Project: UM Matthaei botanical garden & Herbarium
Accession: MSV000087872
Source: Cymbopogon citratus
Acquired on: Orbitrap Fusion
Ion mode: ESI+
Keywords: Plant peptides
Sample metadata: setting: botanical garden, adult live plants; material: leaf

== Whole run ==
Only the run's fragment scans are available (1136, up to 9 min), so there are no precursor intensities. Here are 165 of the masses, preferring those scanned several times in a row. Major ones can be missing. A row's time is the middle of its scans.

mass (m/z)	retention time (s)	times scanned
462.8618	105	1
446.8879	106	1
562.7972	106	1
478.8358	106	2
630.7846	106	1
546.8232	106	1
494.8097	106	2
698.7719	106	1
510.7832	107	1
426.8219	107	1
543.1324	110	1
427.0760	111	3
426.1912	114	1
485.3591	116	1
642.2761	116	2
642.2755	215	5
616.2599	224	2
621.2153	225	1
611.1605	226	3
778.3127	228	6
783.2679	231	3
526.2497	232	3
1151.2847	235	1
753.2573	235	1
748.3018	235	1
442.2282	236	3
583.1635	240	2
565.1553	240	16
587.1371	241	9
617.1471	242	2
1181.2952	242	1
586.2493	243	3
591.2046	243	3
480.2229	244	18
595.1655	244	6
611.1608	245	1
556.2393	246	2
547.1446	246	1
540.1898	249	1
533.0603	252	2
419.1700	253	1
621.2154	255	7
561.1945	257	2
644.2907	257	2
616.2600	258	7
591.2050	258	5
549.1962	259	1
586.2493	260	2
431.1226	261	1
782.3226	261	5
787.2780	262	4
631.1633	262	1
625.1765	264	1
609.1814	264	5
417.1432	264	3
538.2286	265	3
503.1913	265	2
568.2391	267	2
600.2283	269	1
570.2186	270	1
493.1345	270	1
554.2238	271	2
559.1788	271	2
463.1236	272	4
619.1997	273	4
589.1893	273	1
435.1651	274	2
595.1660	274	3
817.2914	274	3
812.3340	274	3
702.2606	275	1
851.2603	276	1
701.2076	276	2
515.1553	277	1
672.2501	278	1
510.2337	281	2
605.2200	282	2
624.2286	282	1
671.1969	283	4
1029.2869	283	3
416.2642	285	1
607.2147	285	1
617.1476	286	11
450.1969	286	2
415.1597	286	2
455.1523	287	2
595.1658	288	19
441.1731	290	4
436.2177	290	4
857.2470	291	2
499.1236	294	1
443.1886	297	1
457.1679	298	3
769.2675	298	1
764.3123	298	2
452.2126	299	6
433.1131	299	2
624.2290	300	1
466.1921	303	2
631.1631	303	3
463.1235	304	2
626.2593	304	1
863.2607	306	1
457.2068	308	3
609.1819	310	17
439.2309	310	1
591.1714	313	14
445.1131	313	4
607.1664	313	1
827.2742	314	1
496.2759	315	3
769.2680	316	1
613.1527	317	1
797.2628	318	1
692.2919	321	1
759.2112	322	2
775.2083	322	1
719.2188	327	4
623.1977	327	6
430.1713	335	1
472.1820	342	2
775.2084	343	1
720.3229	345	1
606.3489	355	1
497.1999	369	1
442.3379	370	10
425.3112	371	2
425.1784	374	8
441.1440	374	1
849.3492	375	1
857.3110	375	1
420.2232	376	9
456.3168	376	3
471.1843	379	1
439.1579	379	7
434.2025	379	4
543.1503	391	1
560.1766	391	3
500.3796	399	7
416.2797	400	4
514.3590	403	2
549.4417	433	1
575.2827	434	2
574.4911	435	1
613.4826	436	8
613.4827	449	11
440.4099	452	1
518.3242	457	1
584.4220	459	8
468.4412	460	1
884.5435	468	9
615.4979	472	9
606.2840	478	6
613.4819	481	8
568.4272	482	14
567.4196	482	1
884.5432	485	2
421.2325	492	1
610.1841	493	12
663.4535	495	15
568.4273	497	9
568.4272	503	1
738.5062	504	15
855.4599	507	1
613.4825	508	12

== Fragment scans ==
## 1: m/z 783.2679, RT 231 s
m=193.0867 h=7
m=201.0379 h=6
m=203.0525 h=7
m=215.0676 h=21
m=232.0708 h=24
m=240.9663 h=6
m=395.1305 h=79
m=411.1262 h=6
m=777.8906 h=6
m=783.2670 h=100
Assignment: [M+Na]+ of C34H48O19; a weak lead is COc1cc(C(OC2OC(CO)C(O)C(O)C2O)C(CO)Oc2c(OC)cc(C=CCOC3OC(CO)C(O)C(O)C3O)cc2OC)cc(OC)c1O or something close to it. Confidence 0.51.
Assigned peaks:
193.0867: C11H13O3+
201.0379: C6H10NaO6+
203.0525: C6H12NaO6+
215.0676: C11H12NaO3+
232.0708: C11H13NaO4+•
395.1305: C17H24NaO9+
411.1262: C17H24NaO10+
783.2670: C34H48NaO19+ precursor
Chance of each structure for C34H48O19 [M+Na]+:
COc1cc(C(OC2OC(CO)C(O)C(O)C2O)C(CO)Oc2c(OC)cc(C=CCOC3OC(CO)C(O)C(O)C3O)cc2OC)cc(OC)c1O: 12%
COc1cc(C(O)C(COC2OC(CO)C(O)C(O)C2O)Oc2c(OC)cc(C=CCOC3OC(CO)C(O)C(O)C3O)cc2OC)cc(OC)c1O (in silico): 3%
none of these: 85%

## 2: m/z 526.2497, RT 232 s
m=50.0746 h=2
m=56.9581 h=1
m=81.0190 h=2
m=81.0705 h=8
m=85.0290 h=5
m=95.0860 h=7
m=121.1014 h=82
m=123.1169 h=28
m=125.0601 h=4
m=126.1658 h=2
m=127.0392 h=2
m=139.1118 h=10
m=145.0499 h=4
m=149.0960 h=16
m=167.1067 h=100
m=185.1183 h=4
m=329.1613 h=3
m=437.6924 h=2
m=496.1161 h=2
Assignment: [M+NH4]+ of C22H36O13; a weak lead is CC(=CCOC1OC(CO)C(O)C(O)C1O)CCC=C(C)C(=O)OC1OC(CO)C(O)C(O)C1O or something close to it. Confidence 0.51.
Assigned peaks:
81.0705: C6H9+
85.0290: C4H5O2+
95.0860: C7H11+
121.1014: C9H13+
123.1169: C9H15+
125.0601: C7H9O2+
139.1118: C9H15O+
145.0499: C6H9O4+
149.0960: C10H13O+
167.1067: C10H15O2+
Chance of each structure for C22H36O13 [M+NH4]+:
CC(=CCOC1OC(CO)C(O)C(O)C1O)CCC=C(C)C(=O)OC1OC(CO)C(O)C(O)C1O: 20%
6-O-Oleuropeoylsucrose, CC(C)(O)C1CC=C(C(=O)OCC2OC(OC3(CO)OC(CO)C(O)C3O)C(O)C(O)C2O)CC1: 3%
none of these: 77%

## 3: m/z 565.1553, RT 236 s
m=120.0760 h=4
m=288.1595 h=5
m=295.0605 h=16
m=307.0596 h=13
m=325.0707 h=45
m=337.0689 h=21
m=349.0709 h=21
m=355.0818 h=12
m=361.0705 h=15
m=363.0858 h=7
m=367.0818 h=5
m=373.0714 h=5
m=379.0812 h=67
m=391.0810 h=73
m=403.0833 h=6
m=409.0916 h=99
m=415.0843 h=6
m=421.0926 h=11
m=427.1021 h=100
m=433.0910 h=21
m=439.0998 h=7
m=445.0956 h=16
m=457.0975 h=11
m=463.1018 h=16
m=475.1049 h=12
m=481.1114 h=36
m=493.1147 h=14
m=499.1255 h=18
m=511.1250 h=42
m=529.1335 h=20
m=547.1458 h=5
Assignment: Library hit: Isoschaftoside; C26H28O14; [M+H]+; O=c1cc(-c2ccc(O)cc2)oc2c(C3OC(CO)C(O)C(O)C3O)c(O)c(C3OCC(O)C(O)C3O)c(O)c12. The spectrum does not separate it from Schaftoside (O=c1cc(-c2ccc(O)cc2)oc2c(C3OCC(O)C(O)C3O)c(O)c(C3OC(CO)C(O)C(O)C3O)c(O)c12). Class: Flavonoids.
Assigned peaks:
295.0605: C17H11O5+
307.0596: C18H11O5+
325.0707: C18H13O6+
355.0818: C19H15O7+
367.0818: C20H15O7+
403.0833: C23H15O7+
421.0926: C23H17O8+
427.1021: C22H19O9+
433.0910: C24H17O8+
463.1018: C25H19O9+
475.1049: C26H19O9+
481.1114: C25H21O10+
493.1147: C26H21O10+
499.1255: C25H23O11+
511.1250: C26H23O11+ (3 H2O lost)
529.1335: C26H25O12+ (2 H2O lost)

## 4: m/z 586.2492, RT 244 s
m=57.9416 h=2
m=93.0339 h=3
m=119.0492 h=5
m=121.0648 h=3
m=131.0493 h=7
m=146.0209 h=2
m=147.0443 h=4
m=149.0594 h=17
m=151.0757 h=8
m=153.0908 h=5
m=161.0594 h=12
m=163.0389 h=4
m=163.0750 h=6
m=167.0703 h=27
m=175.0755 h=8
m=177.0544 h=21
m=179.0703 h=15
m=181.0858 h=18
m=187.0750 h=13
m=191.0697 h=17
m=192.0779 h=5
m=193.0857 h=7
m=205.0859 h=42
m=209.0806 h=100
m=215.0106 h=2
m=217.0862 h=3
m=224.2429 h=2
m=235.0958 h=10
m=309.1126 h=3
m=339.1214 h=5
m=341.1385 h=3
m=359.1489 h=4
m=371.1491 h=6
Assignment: [M+NH4]+ of C27H36O13; a weak lead is COc1cc(C=CCO)ccc1OC(CO)C(OC1OC(CO)C(O)C(O)C1O)c1cc(OC)c(O)c(OC)c1 or something close to it. Confidence 0.52.
Assigned peaks:
119.0492: C8H7O+
131.0493: C9H7O+
149.0594: C9H9O2+
151.0757: C9H11O2+
153.0908: C9H13O2+
161.0594: C10H9O2+
163.0389: C9H7O3+
163.0750: C10H11O2+
167.0703: C9H11O3+
175.0755: C11H11O2+
177.0544: C10H9O3+
179.0703: C10H11O3+
181.0858: C10H13O3+
187.0750: C12H11O2+
191.0697: C11H11O3+
193.0857: C11H13O3+
205.0859: C12H13O3+
209.0806: C11H13O4+
235.0958: C13H15O4+
Chance of each structure for C27H36O13 [M+NH4]+:
COc1cc(C=CCO)ccc1OC(CO)C(OC1OC(CO)C(O)C(O)C1O)c1cc(OC)c(O)c(OC)c1: 15%
COc1cc(C=CCO)ccc1OC(CO)C(O)c1cc(OC)c(OC2OC(CO)C(O)C(O)C2O)c(OC)c1: 7%
Guaiacylglycerol beta-sinapyl ether 7-O-glucoside, COc1cc(C(OC2OC(CO)C(O)C(O)C2O)C(CO)Oc2c(OC)cc(C=CCO)cc2OC)ccc1O: 4%
Citrusin B, COc1cc(C(O)C(CO)Oc2c(OC)cc(C=CCO)cc2OC)ccc1OC1OC(CO)C(O)C(O)C1O: 3%
none of these: 71%

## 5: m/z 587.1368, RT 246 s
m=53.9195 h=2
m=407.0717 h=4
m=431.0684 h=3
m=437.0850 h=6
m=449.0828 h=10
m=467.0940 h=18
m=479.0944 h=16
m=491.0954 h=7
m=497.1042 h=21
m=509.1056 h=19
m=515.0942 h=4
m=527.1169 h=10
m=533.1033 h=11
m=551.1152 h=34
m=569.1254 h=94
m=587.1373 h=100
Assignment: Appears at about the same time as scan 3, and the two masses fit one molecule, C26H28O14, as [M+H]+ there and [M+Na]+ here. From this scan alone: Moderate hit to Schaftoside, O=c1cc(-c2ccc(O)cc2)oc2c(C3OCC(O)C(O)C3O)c(O)c(C3OC(CO)C(O)C(O)C3O)c(O)c12; C26H28O14 as [M+Na]+. The formula is firmer than the structure. Ambiguous: Isoschaftoside (O=c1cc(-c2ccc(O)cc2)oc2c(C3OC(CO)C(O)C(O)C3O)c(O)c(C3OCC(O)C(O)C3O)c(O)c12) fits too. Belongs to Phenylpropanoids and polyketides / Flavonoids.
Assigned peaks:
449.0828: C22H18NaO9+
467.0940: C22H20NaO10+
479.0944: C23H20NaO10+
497.1042: C23H22NaO11+ (C3H6O3 lost)
509.1056: C24H22NaO11+ (C2H6O3 lost)
527.1169: C24H24NaO12+ (C2H4O2 lost)
569.1254: C26H26NaO13+ (H2O lost)
587.1373: C26H28NaO14+ precursor

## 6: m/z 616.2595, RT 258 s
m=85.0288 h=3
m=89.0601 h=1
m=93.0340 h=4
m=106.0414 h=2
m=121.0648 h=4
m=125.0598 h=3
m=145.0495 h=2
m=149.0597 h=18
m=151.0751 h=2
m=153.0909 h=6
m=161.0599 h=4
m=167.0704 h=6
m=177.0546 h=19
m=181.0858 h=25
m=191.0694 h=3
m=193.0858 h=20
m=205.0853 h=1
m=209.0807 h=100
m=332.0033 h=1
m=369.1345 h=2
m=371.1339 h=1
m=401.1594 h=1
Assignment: [M+NH4]+ of C28H38O14; a weak lead is COc1cc(C=CCO)cc(OC)c1OC(CO)C(O)c1cc(OC)c(OC2OC(CO)C(O)C(O)C2O)c(OC)c1 or something close to it. Confidence 0.52.
Assigned peaks:
93.0340: C6H5O+
149.0597: C9H9O2+
153.0909: C9H13O2+
167.0704: C9H11O3+
177.0546: C10H9O3+
181.0858: C10H13O3+
193.0858: C11H13O3+
209.0807: C11H13O4+
Chance of each structure for C28H38O14 [M+NH4]+:
COc1cc(C=CCO)cc(OC)c1OC(CO)C(O)c1cc(OC)c(OC2OC(CO)C(O)C(O)C2O)c(OC)c1: 11%
COc1cc(C(O)C(COC2OC(CO)C(O)C(O)C2O)Oc2c(OC)cc(C=CCO)cc2OC)cc(OC)c1O: 9%
COc1cc(C(O)C(CO)Oc2c(OC)cc(C=CCOC3OC(CO)C(O)C(O)C3O)cc2OC)cc(OC)c1O: 4%
COc1cc(C(O)C(COC2C(O)OC(CO)C(O)C2O)Oc2c(OC)cc(C=CCO)cc2OC)cc(OC)c1O: 3%
none of these: 73%

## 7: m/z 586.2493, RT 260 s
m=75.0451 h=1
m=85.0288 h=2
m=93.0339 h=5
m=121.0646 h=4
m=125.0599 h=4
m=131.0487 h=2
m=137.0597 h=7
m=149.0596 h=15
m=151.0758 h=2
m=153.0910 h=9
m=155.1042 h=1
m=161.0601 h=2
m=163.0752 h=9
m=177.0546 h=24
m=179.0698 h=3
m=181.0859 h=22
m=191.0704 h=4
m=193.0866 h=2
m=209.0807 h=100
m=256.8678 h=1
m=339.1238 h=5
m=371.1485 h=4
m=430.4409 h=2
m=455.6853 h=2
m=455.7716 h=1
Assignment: [M+NH4]+ of C27H36O13; a weak lead is Citrusin B, COc1cc(C(O)C(CO)Oc2c(OC)cc(C=CCO)cc2OC)ccc1OC1OC(CO)C(O)C(O)C1O or something close to it. Confidence 0.52.
Assigned peaks:
93.0339: C6H5O+
121.0646: C8H9O+
125.0599: C7H9O2+
137.0597: C8H9O2+
149.0596: C9H9O2+
153.0910: C9H13O2+
163.0752: C10H11O2+
177.0546: C10H9O3+
181.0859: C10H13O3+
209.0807: C11H13O4+
Chance of each structure for C27H36O13 [M+NH4]+:
Citrusin B, COc1cc(C(O)C(CO)Oc2c(OC)cc(C=CCO)cc2OC)ccc1OC1OC(CO)C(O)C(O)C1O: 30%
Guaiacylglycerol beta-sinapyl ether 7-O-glucoside, COc1cc(C(OC2OC(CO)C(O)C(O)C2O)C(CO)Oc2c(OC)cc(C=CCO)cc2OC)ccc1O: 11%
COc1cc(C(O)C(CO)Oc2c(OC)cc(C=CCOC3OC(CO)C(O)C(O)C3O)cc2OC)ccc1O: 3%
none of these: 56%

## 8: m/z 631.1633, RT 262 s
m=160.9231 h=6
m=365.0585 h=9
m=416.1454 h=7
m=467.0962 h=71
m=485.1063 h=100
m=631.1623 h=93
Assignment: [M+Na]+ of C28H32O15; a weak lead is COc1cc(-c2cc(=O)c3c(O)c(C4OC(CO)C(O)C(O)C4OC4OC(C)C(O)C(O)C4O)c(O)cc3o2)ccc1O or something close to it. Confidence 0.52. Likely class: Flavonoids.
Assigned peaks:
365.0585: C9H17O15+
467.0962: C22H20NaO10+
485.1063: C22H22NaO11+
631.1623: C28H32NaO15+ precursor
Chance of each structure for C28H32O15 [M+Na]+:
COc1cc(-c2cc(=O)c3c(O)c(C4OC(CO)C(O)C(O)C4OC4OC(C)C(O)C(O)C4O)c(O)cc3o2)ccc1O: 10%
none of these: 90%

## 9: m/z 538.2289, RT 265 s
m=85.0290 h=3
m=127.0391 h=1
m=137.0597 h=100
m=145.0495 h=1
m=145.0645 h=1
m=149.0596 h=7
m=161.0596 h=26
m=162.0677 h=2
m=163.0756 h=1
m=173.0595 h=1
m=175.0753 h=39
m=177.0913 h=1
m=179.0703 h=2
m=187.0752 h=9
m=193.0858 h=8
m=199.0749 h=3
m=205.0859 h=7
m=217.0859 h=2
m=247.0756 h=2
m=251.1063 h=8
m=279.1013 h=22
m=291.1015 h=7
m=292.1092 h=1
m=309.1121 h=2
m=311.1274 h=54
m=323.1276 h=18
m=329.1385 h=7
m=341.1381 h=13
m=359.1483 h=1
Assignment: C26H32O11, seen as [M+NH4]+. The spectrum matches Dehydrodiconiferyl alcohol 4-O-beta-D-glucopyranoside, COc1cc(C2Oc3c(OC)cc(C=CCO)cc3C2CO)ccc1OC1OC(CO)C(O)C(O)C1O (MSI level 2). Isomers are not excluded.
Assigned peaks:
85.0290: C4H5O2+
137.0597: C8H9O2+
149.0596: C9H9O2+
161.0596: C10H9O2+
173.0595: C11H9O2+
175.0753: C11H11O2+
177.0913: C11H13O2+
187.0752: C12H11O2+
193.0858: C11H13O3+
199.0749: C13H11O2+
205.0859: C12H13O3+
217.0859: C13H13O3+
247.0756: C17H11O2+
251.1063: C17H15O2+
279.1013: C18H15O3+
291.1015: C19H15O3+
311.1274: C19H19O4+
329.1385: C19H21O5+
341.1381: C20H21O5+
359.1483: C20H23O6+

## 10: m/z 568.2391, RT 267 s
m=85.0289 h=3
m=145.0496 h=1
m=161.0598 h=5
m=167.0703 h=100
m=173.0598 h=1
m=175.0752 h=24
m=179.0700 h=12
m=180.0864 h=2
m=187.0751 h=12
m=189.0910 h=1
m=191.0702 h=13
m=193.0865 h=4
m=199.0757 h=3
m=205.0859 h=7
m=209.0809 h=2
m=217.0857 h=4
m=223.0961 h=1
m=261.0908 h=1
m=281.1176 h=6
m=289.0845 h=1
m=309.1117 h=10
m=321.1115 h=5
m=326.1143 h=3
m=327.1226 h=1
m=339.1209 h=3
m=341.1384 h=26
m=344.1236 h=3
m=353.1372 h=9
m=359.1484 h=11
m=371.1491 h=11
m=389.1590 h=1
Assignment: [M+NH4]+ of C27H34O12; a weak lead is Scorzonoside, COc1cc(C2Oc3c(OC)cc(C=CCO)cc3C2CO)cc(OC)c1OC1OC(CO)C(O)C(O)C1O or something close to it. Confidence 0.52. Likely class: 2-arylbenzofuran flavonoids.
Assigned peaks:
161.0598: C10H9O2+
167.0703: C9H11O3+
175.0752: C11H11O2+
179.0700: C10H11O3+
187.0751: C12H11O2+
191.0702: C11H11O3+
193.0865: C11H13O3+
205.0859: C12H13O3+
281.1176: C18H17O3+
309.1117: C19H17O4+
341.1384: C20H21O5+
359.1484: C20H23O6+
371.1491: C21H23O6+
Chance of each structure for C27H34O12 [M+NH4]+:
Scorzonoside, COc1cc(C2Oc3c(OC)cc(C=CCO)cc3C2CO)cc(OC)c1OC1OC(CO)C(O)C(O)C1O: 13%
COc1cc(C2Oc3c(OC)cc(C=CCO)cc3C2COC2OC(CO)C(O)C(O)C2O)cc(OC)c1O: 4%
none of these: 83%

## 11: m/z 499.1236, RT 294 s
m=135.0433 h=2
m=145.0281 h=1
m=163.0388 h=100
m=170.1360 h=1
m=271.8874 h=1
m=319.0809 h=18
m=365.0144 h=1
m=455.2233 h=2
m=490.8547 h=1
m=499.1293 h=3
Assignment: Isochlorogenic acid A, O=C(C=Cc1ccc(O)c(O)c1)OC1CC(O)(C(=O)O)CC(OC(=O)C=Cc2ccc(O)c(O)c2)C1O or a close isomer (C25H24O12, [M+H-H2O]+). Confidence 0.93. Likely class: Organooxygen compounds.
Assigned peaks:
163.0388: C9H7O3+
319.0809: C16H15O7+
499.1293: C25H23O11+ precursor
Chance of each structure:
Isochlorogenic acid A, O=C(C=Cc1ccc(O)c(O)c1)OC1CC(O)(C(=O)O)CC(OC(=O)C=Cc2ccc(O)c(O)c2)C1O as [M+H-H2O]+: 40%
3,4-di-O-caffeoylquinic acid, O=C(C=Cc1ccc(O)c(O)c1)OC1CC(O)(C(=O)O)CC(O)C1OC(=O)C=Cc1ccc(O)c(O)c1 as [M+H-H2O]+: 6%
Cynarin, O=C(C=Cc1ccc(O)c(O)c1)OC1CC(OC(=O)C=Cc2ccc(O)c(O)c2)(C(=O)O)CC(O)C1O as [M+H-H2O]+: 6%
3,4-Dicaffeoyl-1,5-quinolactone, O=C(C=Cc1ccc(O)c(O)c1)OC1CC2(O)CC(OC2=O)C1OC(=O)C=Cc1ccc(O)c(O)c1 as [M+H]+: 5%
none of these: 43%

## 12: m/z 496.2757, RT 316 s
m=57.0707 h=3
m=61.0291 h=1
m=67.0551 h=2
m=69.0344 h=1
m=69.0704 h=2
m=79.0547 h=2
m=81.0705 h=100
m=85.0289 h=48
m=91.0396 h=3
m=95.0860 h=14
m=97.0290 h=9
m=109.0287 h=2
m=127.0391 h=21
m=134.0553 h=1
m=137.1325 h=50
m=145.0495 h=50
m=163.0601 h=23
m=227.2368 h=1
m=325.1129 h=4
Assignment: [M+NH4]+ of C22H38O11; a weak lead is Jasminoside N, CC(C)=CCCC(C)=CCOC1OC(COC2OC(CO)C(O)C(O)C2O)C(O)C(O)C1O or something close to it. Confidence 0.51.
Assigned peaks:
81.0705: C6H9+
85.0289: C4H5O2+
95.0860: C7H11+
97.0290: C5H5O2+
127.0391: C6H7O3+
137.1325: C10H17+
145.0495: C6H9O4+
163.0601: C6H11O5+
Chance of each structure for C22H38O11 [M+NH4]+:
Jasminoside N, CC(C)=CCCC(C)=CCOC1OC(COC2OC(CO)C(O)C(O)C2O)C(O)C(O)C1O: 12%
C=CC(C)(CCC=C(C)C)OC1OC(CO)C(OC2OC(CO)C(O)C(O)C2O)C(O)C1O: 9%
CC(C)=CCCC(C)=CCOC1OC(CO)C(OC2OC(CO)C(O)C(O)C2O)C(O)C1O: 6%
C=CC(C)(CCC=C(C)C)OC1OC(COC2OC(CO)C(O)C(O)C2O)C(O)C(O)C1O (in silico): 3%
none of these: 70%

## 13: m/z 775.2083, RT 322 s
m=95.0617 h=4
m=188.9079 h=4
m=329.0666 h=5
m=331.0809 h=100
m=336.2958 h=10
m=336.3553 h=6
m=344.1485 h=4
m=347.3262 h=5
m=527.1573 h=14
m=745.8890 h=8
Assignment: [M+H]+ of C36H38O19; probably COc1cc(C(O)C(CO)Oc2c(OC)cc(-c3cc(=O)c4c(O)cc(OC5OC(COC(=O)CC(=O)O)C(O)C(O)C5O)cc4o3)cc2OC)ccc1O or a near isomer. Confidence 0.82.
Assigned peaks:
329.0666: C17H13O7+
331.0809: C17H15O7+
527.1573: C27H27O11+
Chance of each structure for C36H38O19 [M+H]+:
COc1cc(C(O)C(CO)Oc2c(OC)cc(-c3cc(=O)c4c(O)cc(OC5OC(COC(=O)CC(=O)O)C(O)C(O)C5O)cc4o3)cc2OC)ccc1O: 46%
none of these: 54%

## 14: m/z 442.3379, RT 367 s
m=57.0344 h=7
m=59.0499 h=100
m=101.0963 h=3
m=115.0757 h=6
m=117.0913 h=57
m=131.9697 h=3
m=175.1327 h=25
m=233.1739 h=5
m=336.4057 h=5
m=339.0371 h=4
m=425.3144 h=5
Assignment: [M+NH4]+ of C21H44O8, probably PPG (7), CC(O)COC(C)COC(C)COC(C)COC(C)COC(C)COC(C)CO. Confidence 0.86. Likely class: Organooxygen compounds.
Assigned peaks:
57.0344: C3H5O+
59.0499: C3H7O+
115.0757: C6H11O2+
117.0913: C6H13O2+
175.1327: C9H19O3+
233.1739: C12H25O4+
Chance of each structure for C21H44O8 [M+NH4]+:
PPG (7), CC(O)COC(C)COC(C)COC(C)COC(C)COC(C)COC(C)CO: 86%
CC(O)COCC(C)OCC(C)OCC(C)OCC(C)OCC(C)OCC(C)O: 3%
none of these: 11%

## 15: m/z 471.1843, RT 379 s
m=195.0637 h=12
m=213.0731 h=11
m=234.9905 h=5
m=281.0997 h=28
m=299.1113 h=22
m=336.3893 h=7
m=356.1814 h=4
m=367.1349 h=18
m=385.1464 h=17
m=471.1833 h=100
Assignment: [M+Na]+ of C20H32O11, probably CC(O)CC(=O)OC(C)CC(=O)OC(C)CC(=O)OC(C)CC(=O)OC(C)CC(=O)O. Confidence 0.78. Likely class: Carboxylic acids and derivatives.
Assigned peaks:
195.0637: C8H12NaO4+
213.0731: C8H14NaO5+
281.0997: C12H18NaO6+
367.1349: C16H24NaO8+
385.1464: C16H26NaO9+ (C4H6O2 lost)
471.1833: C20H32NaO11+ precursor
Chance of each structure for C20H32O11 [M+Na]+:
CC(O)CC(=O)OC(C)CC(=O)OC(C)CC(=O)OC(C)CC(=O)OC(C)CC(=O)O: 78%
none of these: 22%

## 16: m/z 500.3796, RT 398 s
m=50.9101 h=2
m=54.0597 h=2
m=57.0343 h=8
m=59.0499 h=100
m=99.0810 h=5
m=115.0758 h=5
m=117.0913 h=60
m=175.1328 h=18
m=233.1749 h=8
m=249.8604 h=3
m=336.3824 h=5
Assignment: [M+NH4]+ of C24H50O9, probably PPG (8), CC(O)COC(C)COC(C)COC(C)COC(C)COC(C)COC(C)COC(C)CO. Confidence 0.72. Likely class: Organooxygen compounds.
Assigned peaks:
57.0343: C3H5O+
59.0499: C3H7O+
99.0810: C6H11O+
115.0758: C6H11O2+
117.0913: C6H13O2+
175.1328: C9H19O3+
233.1749: C12H25O4+
Chance of each structure for C24H50O9 [M+NH4]+:
PPG (8), CC(O)COC(C)COC(C)COC(C)COC(C)COC(C)COC(C)COC(C)CO: 72%
CC(O)COC(C)COC(C)COC(C)COCC(C)OCC(C)OCC(C)OCC(C)O: 6%
none of these: 22%

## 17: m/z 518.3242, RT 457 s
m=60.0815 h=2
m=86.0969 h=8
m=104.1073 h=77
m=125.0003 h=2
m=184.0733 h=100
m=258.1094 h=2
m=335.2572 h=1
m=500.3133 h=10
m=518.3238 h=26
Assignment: Lipid: LPC 18:3 (C26H48NO7P, [M+H]+). Double-bond position and branching are not determined.
Assigned peaks:
86.0969: C5H12N+
104.1073: C5H14NO+
184.0733: C5H15NO4P+
500.3133: C26H47NO6P+ (H2O lost)
518.3238: C26H49NO7P+ precursor

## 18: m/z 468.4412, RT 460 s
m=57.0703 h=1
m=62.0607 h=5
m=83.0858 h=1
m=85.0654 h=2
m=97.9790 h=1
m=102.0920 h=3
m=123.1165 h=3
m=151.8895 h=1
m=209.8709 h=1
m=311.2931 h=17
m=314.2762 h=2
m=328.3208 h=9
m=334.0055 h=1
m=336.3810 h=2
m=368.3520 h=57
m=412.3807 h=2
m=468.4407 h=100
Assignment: [M+H]+ of C29H57NO3; probably CCCCCCCCCCCCCCCCCC(=O)OCCN1C(C)(C)CC(O)CC1(C)C or a near isomer. Confidence 0.71.
Assigned peaks:
62.0607: C2H8NO+
102.0920: C5H12NO+
123.1165: C9H15+
328.3208: C20H42NO2+
368.3520: C23H46NO2+
412.3807: C25H50NO3+ (C4H8 lost)
468.4407: C29H58NO3+ precursor

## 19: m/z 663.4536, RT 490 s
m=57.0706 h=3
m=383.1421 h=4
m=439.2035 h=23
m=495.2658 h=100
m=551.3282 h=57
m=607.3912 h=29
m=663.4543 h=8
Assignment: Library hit: Tris(2,4-di-tert-butylphenyl)phosphate; C42H63O4P; [M+H]+; CC(C)(C)c1ccc(OP(=O)(Oc2ccc(C(C)(C)C)cc2C(C)(C)C)Oc2ccc(C(C)(C)C)cc2C(C)(C)C)c(C(C)(C)C)c1.
Assigned peaks:
383.1421: C22H24O4P+
439.2035: C26H32O4P+
495.2658: C30H40O4P+
551.3282: C34H48O4P+
607.3912: C38H56O4P+ (C4H8 lost)
663.4543: C42H64O4P+ precursor

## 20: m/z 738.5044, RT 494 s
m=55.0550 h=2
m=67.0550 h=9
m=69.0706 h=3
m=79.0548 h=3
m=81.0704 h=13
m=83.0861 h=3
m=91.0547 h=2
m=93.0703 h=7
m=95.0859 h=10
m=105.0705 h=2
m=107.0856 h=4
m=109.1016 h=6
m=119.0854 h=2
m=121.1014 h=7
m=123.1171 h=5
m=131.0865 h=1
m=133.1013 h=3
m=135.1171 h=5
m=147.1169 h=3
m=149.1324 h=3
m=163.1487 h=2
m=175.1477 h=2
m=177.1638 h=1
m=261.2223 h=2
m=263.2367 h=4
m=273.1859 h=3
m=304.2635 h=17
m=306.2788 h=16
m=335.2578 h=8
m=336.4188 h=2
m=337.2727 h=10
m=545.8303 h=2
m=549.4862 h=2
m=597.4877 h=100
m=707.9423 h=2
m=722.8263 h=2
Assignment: Level 3: PE 36:5 | C41H72NO8P | [M+H]+.
Assigned peaks:
67.0550: C5H7+
81.0704: C6H9+
93.0703: C7H9+
95.0859: C7H11+
107.0856: C8H11+
109.1016: C8H13+
121.1014: C9H13+
123.1171: C9H15+
135.1171: C10H15+
263.2367: C18H31O+
304.2635: C20H34NO+
306.2788: C20H36NO+
335.2578: C21H35O3+
337.2727: C21H37O3+
597.4877: C39H65O4+

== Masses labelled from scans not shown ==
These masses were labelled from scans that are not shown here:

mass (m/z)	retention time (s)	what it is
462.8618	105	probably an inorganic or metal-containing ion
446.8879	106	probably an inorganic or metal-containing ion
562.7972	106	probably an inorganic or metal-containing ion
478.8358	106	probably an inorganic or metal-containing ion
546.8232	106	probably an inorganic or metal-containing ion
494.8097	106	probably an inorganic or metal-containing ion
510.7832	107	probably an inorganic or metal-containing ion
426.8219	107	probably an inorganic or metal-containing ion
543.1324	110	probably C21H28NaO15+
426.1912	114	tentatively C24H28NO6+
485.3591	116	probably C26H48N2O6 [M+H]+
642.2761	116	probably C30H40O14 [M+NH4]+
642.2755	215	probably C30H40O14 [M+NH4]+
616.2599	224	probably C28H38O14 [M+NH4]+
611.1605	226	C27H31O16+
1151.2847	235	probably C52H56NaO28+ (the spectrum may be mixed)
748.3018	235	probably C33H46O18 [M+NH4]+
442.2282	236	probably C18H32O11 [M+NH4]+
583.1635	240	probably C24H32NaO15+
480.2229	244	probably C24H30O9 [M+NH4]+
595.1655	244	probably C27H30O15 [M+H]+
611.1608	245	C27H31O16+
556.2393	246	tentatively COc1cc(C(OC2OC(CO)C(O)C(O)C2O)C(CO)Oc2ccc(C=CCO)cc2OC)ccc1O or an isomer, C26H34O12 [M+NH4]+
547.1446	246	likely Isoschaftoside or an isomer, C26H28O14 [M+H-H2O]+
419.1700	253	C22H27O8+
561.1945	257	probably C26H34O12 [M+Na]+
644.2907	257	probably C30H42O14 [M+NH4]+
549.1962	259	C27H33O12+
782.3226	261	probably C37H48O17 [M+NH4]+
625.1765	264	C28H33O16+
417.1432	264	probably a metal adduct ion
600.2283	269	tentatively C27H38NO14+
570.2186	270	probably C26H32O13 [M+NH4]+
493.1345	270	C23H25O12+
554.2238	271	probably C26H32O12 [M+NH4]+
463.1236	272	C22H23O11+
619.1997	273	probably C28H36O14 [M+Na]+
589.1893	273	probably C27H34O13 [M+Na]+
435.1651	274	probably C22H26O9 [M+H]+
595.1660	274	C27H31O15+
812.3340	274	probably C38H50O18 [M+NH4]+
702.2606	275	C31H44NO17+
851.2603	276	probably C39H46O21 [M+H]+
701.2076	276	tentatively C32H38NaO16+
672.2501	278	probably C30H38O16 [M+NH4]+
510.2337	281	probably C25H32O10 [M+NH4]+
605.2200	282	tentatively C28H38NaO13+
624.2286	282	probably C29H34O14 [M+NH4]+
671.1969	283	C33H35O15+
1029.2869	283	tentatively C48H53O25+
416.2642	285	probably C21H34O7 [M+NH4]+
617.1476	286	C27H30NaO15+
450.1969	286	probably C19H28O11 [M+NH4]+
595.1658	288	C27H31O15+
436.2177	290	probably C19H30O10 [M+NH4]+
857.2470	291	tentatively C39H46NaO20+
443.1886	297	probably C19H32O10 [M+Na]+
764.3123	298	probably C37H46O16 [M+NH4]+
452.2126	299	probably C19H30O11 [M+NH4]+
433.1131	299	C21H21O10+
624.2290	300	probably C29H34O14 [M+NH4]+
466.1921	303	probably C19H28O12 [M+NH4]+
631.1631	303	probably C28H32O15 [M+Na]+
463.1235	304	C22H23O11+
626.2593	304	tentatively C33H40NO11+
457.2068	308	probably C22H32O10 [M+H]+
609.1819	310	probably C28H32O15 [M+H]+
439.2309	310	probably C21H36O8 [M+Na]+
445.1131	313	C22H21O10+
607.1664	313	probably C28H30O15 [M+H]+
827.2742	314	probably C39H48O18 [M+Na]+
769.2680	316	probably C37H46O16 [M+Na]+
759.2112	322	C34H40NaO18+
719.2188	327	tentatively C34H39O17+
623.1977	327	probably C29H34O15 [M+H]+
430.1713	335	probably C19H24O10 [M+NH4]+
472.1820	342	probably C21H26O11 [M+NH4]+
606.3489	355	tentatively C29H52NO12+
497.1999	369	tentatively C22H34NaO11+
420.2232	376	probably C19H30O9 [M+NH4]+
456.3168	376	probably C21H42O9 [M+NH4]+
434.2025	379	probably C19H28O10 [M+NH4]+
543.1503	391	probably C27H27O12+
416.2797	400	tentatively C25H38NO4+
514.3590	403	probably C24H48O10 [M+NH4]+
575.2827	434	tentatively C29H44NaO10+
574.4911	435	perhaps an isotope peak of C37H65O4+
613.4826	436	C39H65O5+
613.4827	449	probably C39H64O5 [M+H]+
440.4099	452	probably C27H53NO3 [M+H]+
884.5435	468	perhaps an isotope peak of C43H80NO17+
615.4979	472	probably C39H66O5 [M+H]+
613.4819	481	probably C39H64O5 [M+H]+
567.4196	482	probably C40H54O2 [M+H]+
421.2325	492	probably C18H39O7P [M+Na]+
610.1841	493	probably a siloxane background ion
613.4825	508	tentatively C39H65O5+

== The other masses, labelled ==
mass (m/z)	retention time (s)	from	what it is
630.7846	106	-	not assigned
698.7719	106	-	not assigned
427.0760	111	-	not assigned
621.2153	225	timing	probably [M+Na]+ of the molecule that gives 616.2599 (C28H38O14)
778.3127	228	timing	probably [M+NH4]+ of the molecule that gives 783.2679 (C34H48O19)
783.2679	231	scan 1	tentatively COc1cc(C(OC2OC(CO)C(O)C(O)C2O)C(CO)Oc2c(OC)cc(C=CCOC3OC(CO)C(O)C(O)C3O)cc2OC)cc(OC)c1O or an isomer, C34H48O19 [M+Na]+
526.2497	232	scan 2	tentatively CC(=CCOC1OC(CO)C(O)C(O)C1O)CCC=C(C)C(=O)OC1OC(CO)C(O)C(O)C1O or an isomer, C22H36O13 [M+NH4]+
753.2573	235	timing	probably [M+Na]+ of the molecule that gives 748.3018 (C33H46O18)
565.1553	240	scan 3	putatively Isoschaftoside or an isomer, C26H28O14 [M+H]+
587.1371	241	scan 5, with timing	tentatively Schaftoside or an isomer, C26H28O14 [M+Na]+, though it may just be [M+Na]+ of the molecule that gives 565.1553 (putatively Isoschaftoside or an isomer)
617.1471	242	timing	probably [M+Na]+ of the molecule that gives 595.1655 (C27H30O15)
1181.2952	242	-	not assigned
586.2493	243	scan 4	tentatively COc1cc(C=CCO)ccc1OC(CO)C(OC1OC(CO)C(O)C(O)C1O)c1cc(OC)c(O)c(OC)c1 or an isomer, C27H36O13 [M+NH4]+
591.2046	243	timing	probably [M+Na]+ of the molecule that gives 586.2493 (C27H36O13)
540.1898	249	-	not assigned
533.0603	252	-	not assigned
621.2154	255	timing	probably [M+Na]+ of the molecule that gives 616.2600 (C28H38O14)
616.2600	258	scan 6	tentatively COc1cc(C=CCO)cc(OC)c1OC(CO)C(O)c1cc(OC)c(OC2OC(CO)C(O)C(O)C2O)c(OC)c1 or an isomer, C28H38O14 [M+NH4]+
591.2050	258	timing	probably [M+Na]+ of the molecule that gives 586.2493 (tentatively Citrusin B or an isomer)
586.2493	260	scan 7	tentatively Citrusin B or an isomer, C27H36O13 [M+NH4]+
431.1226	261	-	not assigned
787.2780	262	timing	probably [M+Na]+ of the molecule that gives 782.3226 (C37H48O17)
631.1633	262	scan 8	tentatively COc1cc(-c2cc(=O)c3c(O)c(C4OC(CO)C(O)C(O)C4OC4OC(C)C(O)C(O)C4O)c(O)cc3o2)ccc1O or an isomer, C28H32O15 [M+Na]+
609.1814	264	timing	probably [M+H]+ of the molecule that gives 631.1633 (C28H32O15)
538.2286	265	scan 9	putatively Dehydrodiconiferyl alcohol 4-O-beta-D-glucopyranoside or an isomer, C26H32O11 [M+NH4]+
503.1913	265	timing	probably [M+H-H2O]+ of the molecule that gives 538.2286 (C26H32O11)
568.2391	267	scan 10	tentatively Scorzonoside or an isomer, C27H34O12 [M+NH4]+
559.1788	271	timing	probably [M+Na]+ of the molecule that gives 554.2238 (C26H32O12)
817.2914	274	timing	probably [M+Na]+ of the molecule that gives 812.3340 (C38H50O18)
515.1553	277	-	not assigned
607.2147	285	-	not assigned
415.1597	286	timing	probably [M+H-H2O]+ of the molecule that gives 450.1969 (C19H28O11)
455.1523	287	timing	probably [M+Na]+ of the molecule that gives 450.1969 (C19H28O11)
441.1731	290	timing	probably [M+Na]+ of the molecule that gives 436.2177 (C19H30O10)
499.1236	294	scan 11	Isochlorogenic acid A or an isomer, C25H24O12 [M+H-H2O]+
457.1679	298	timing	probably [M+Na]+ of the molecule that gives 452.2126 (C19H30O11)
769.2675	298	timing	probably [M+Na]+ of the molecule that gives 764.3123 (C37H46O16)
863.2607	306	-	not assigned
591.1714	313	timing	probably [M+H-H2O]+ of the molecule that gives 609.1819 (C28H32O15)
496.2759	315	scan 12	tentatively Jasminoside N or an isomer, C22H38O11 [M+NH4]+
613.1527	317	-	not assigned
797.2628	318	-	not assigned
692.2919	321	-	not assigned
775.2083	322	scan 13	likely COc1cc(C(O)C(CO)Oc2c(OC)cc(-c3cc(=O)c4c(O)cc(OC5OC(COC(=O)CC(=O)O)C(O)C(O)C5O)cc4o3)cc2OC)ccc1O or an isomer, C36H38O19 [M+H]+
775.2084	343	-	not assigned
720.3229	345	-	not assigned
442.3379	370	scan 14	likely PPG (7), C21H44O8 [M+NH4]+, usually a lab contaminant
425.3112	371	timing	probably [M+H]+ of the molecule that gives 442.3379 (likely PPG (7)), usually a lab contaminant
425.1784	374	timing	probably [M+Na]+ of the molecule that gives 420.2232 (C19H30O9)
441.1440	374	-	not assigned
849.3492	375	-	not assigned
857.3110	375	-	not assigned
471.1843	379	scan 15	likely CC(O)CC(=O)OC(C)CC(=O)OC(C)CC(=O)OC(C)CC(=O)OC(C)CC(=O)O, C20H32O11 [M+Na]+
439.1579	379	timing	probably [M+Na]+ of the molecule that gives 434.2025 (C19H28O10)
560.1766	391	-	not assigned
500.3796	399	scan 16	likely PPG (8), C24H50O9 [M+NH4]+, usually a lab contaminant
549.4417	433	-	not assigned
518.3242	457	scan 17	LPC 18:3, C26H48NO7P [M+H]+
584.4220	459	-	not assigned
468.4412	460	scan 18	likely CCCCCCCCCCCCCCCCCC(=O)OCCN1C(C)(C)CC(O)CC1(C)C or an isomer, C29H57NO3 [M+H]+, usually a lab contaminant
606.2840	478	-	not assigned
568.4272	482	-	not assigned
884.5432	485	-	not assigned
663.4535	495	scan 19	putatively Tris(2,4-di-tert-butylphenyl)phosphate, C42H63O4P [M+H]+, usually a lab contaminant
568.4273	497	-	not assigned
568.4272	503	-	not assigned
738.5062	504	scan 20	PE 36:5, C41H72NO8P [M+H]+
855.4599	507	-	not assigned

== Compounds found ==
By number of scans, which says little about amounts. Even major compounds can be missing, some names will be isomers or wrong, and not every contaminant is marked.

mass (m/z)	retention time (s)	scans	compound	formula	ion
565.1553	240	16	putatively Isoschaftoside or an isomer	C26H28O14	[M+H]+
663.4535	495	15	putatively Tris(2,4-di-tert-butylphenyl)phosphate, usually a lab contaminant	C42H63O4P	[M+H]+
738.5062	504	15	PE 36:5	C41H72NO8P	[M+H]+
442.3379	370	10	likely PPG (7), usually a lab contaminant	C21H44O8	[M+NH4]+
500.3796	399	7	likely PPG (8), usually a lab contaminant	C24H50O9	[M+NH4]+
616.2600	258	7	tentatively COc1cc(C=CCO)cc(OC)c1OC(CO)C(O)c1cc(OC)c(OC2OC(CO)C(O)C(O)C2O)c(OC)c1 or an isomer	C28H38O14	[M+NH4]+
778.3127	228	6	tentatively COc1cc(C(OC2OC(CO)C(O)C(O)C2O)C(CO)Oc2c(OC)cc(C=CCOC3OC(CO)C(O)C(O)C3O)cc2OC)cc(OC)c1O or an isomer	C34H48O19	probably [M+NH4]+
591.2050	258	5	tentatively Citrusin B or an isomer	C27H36O13	probably [M+Na]+
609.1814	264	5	tentatively COc1cc(-c2cc(=O)c3c(O)c(C4OC(CO)C(O)C(O)C4OC4OC(C)C(O)C(O)C4O)c(O)cc3o2)ccc1O or an isomer	C28H32O15	probably [M+H]+
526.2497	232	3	tentatively CC(=CCOC1OC(CO)C(O)C(O)C1O)CCC=C(C)C(=O)OC1OC(CO)C(O)C(O)C1O or an isomer	C22H36O13	[M+NH4]+
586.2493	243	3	tentatively COc1cc(C=CCO)ccc1OC(CO)C(OC1OC(CO)C(O)C(O)C1O)c1cc(OC)c(O)c(OC)c1 or an isomer	C27H36O13	[M+NH4]+
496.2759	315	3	tentatively Jasminoside N or an isomer	C22H38O11	[M+NH4]+
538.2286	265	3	putatively Dehydrodiconiferyl alcohol 4-O-beta-D-glucopyranoside or an isomer	C26H32O11	[M+NH4]+
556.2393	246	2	tentatively COc1cc(C(OC2OC(CO)C(O)C(O)C2O)C(CO)Oc2ccc(C=CCO)cc2OC)ccc1O or an isomer	C26H34O12	[M+NH4]+
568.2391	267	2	tentatively Scorzonoside or an isomer	C27H34O12	[M+NH4]+
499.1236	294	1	Isochlorogenic acid A or an isomer	C25H24O12	[M+H-H2O]+
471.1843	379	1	likely CC(O)CC(=O)OC(C)CC(=O)OC(C)CC(=O)OC(C)CC(=O)OC(C)CC(=O)O	C20H32O11	[M+Na]+
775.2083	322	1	likely COc1cc(C(O)C(CO)Oc2c(OC)cc(-c3cc(=O)c4c(O)cc(OC5OC(COC(=O)CC(=O)O)C(O)C(O)C5O)cc4o3)cc2OC)ccc1O or an isomer	C36H38O19	[M+H]+
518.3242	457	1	LPC 18:3	C26H48NO7P	[M+H]+
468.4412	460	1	likely CCCCCCCCCCCCCCCCCC(=O)OCCN1C(C)(C)CC(O)CC1(C)C or an isomer, usually a lab contaminant	C29H57NO3	[M+H]+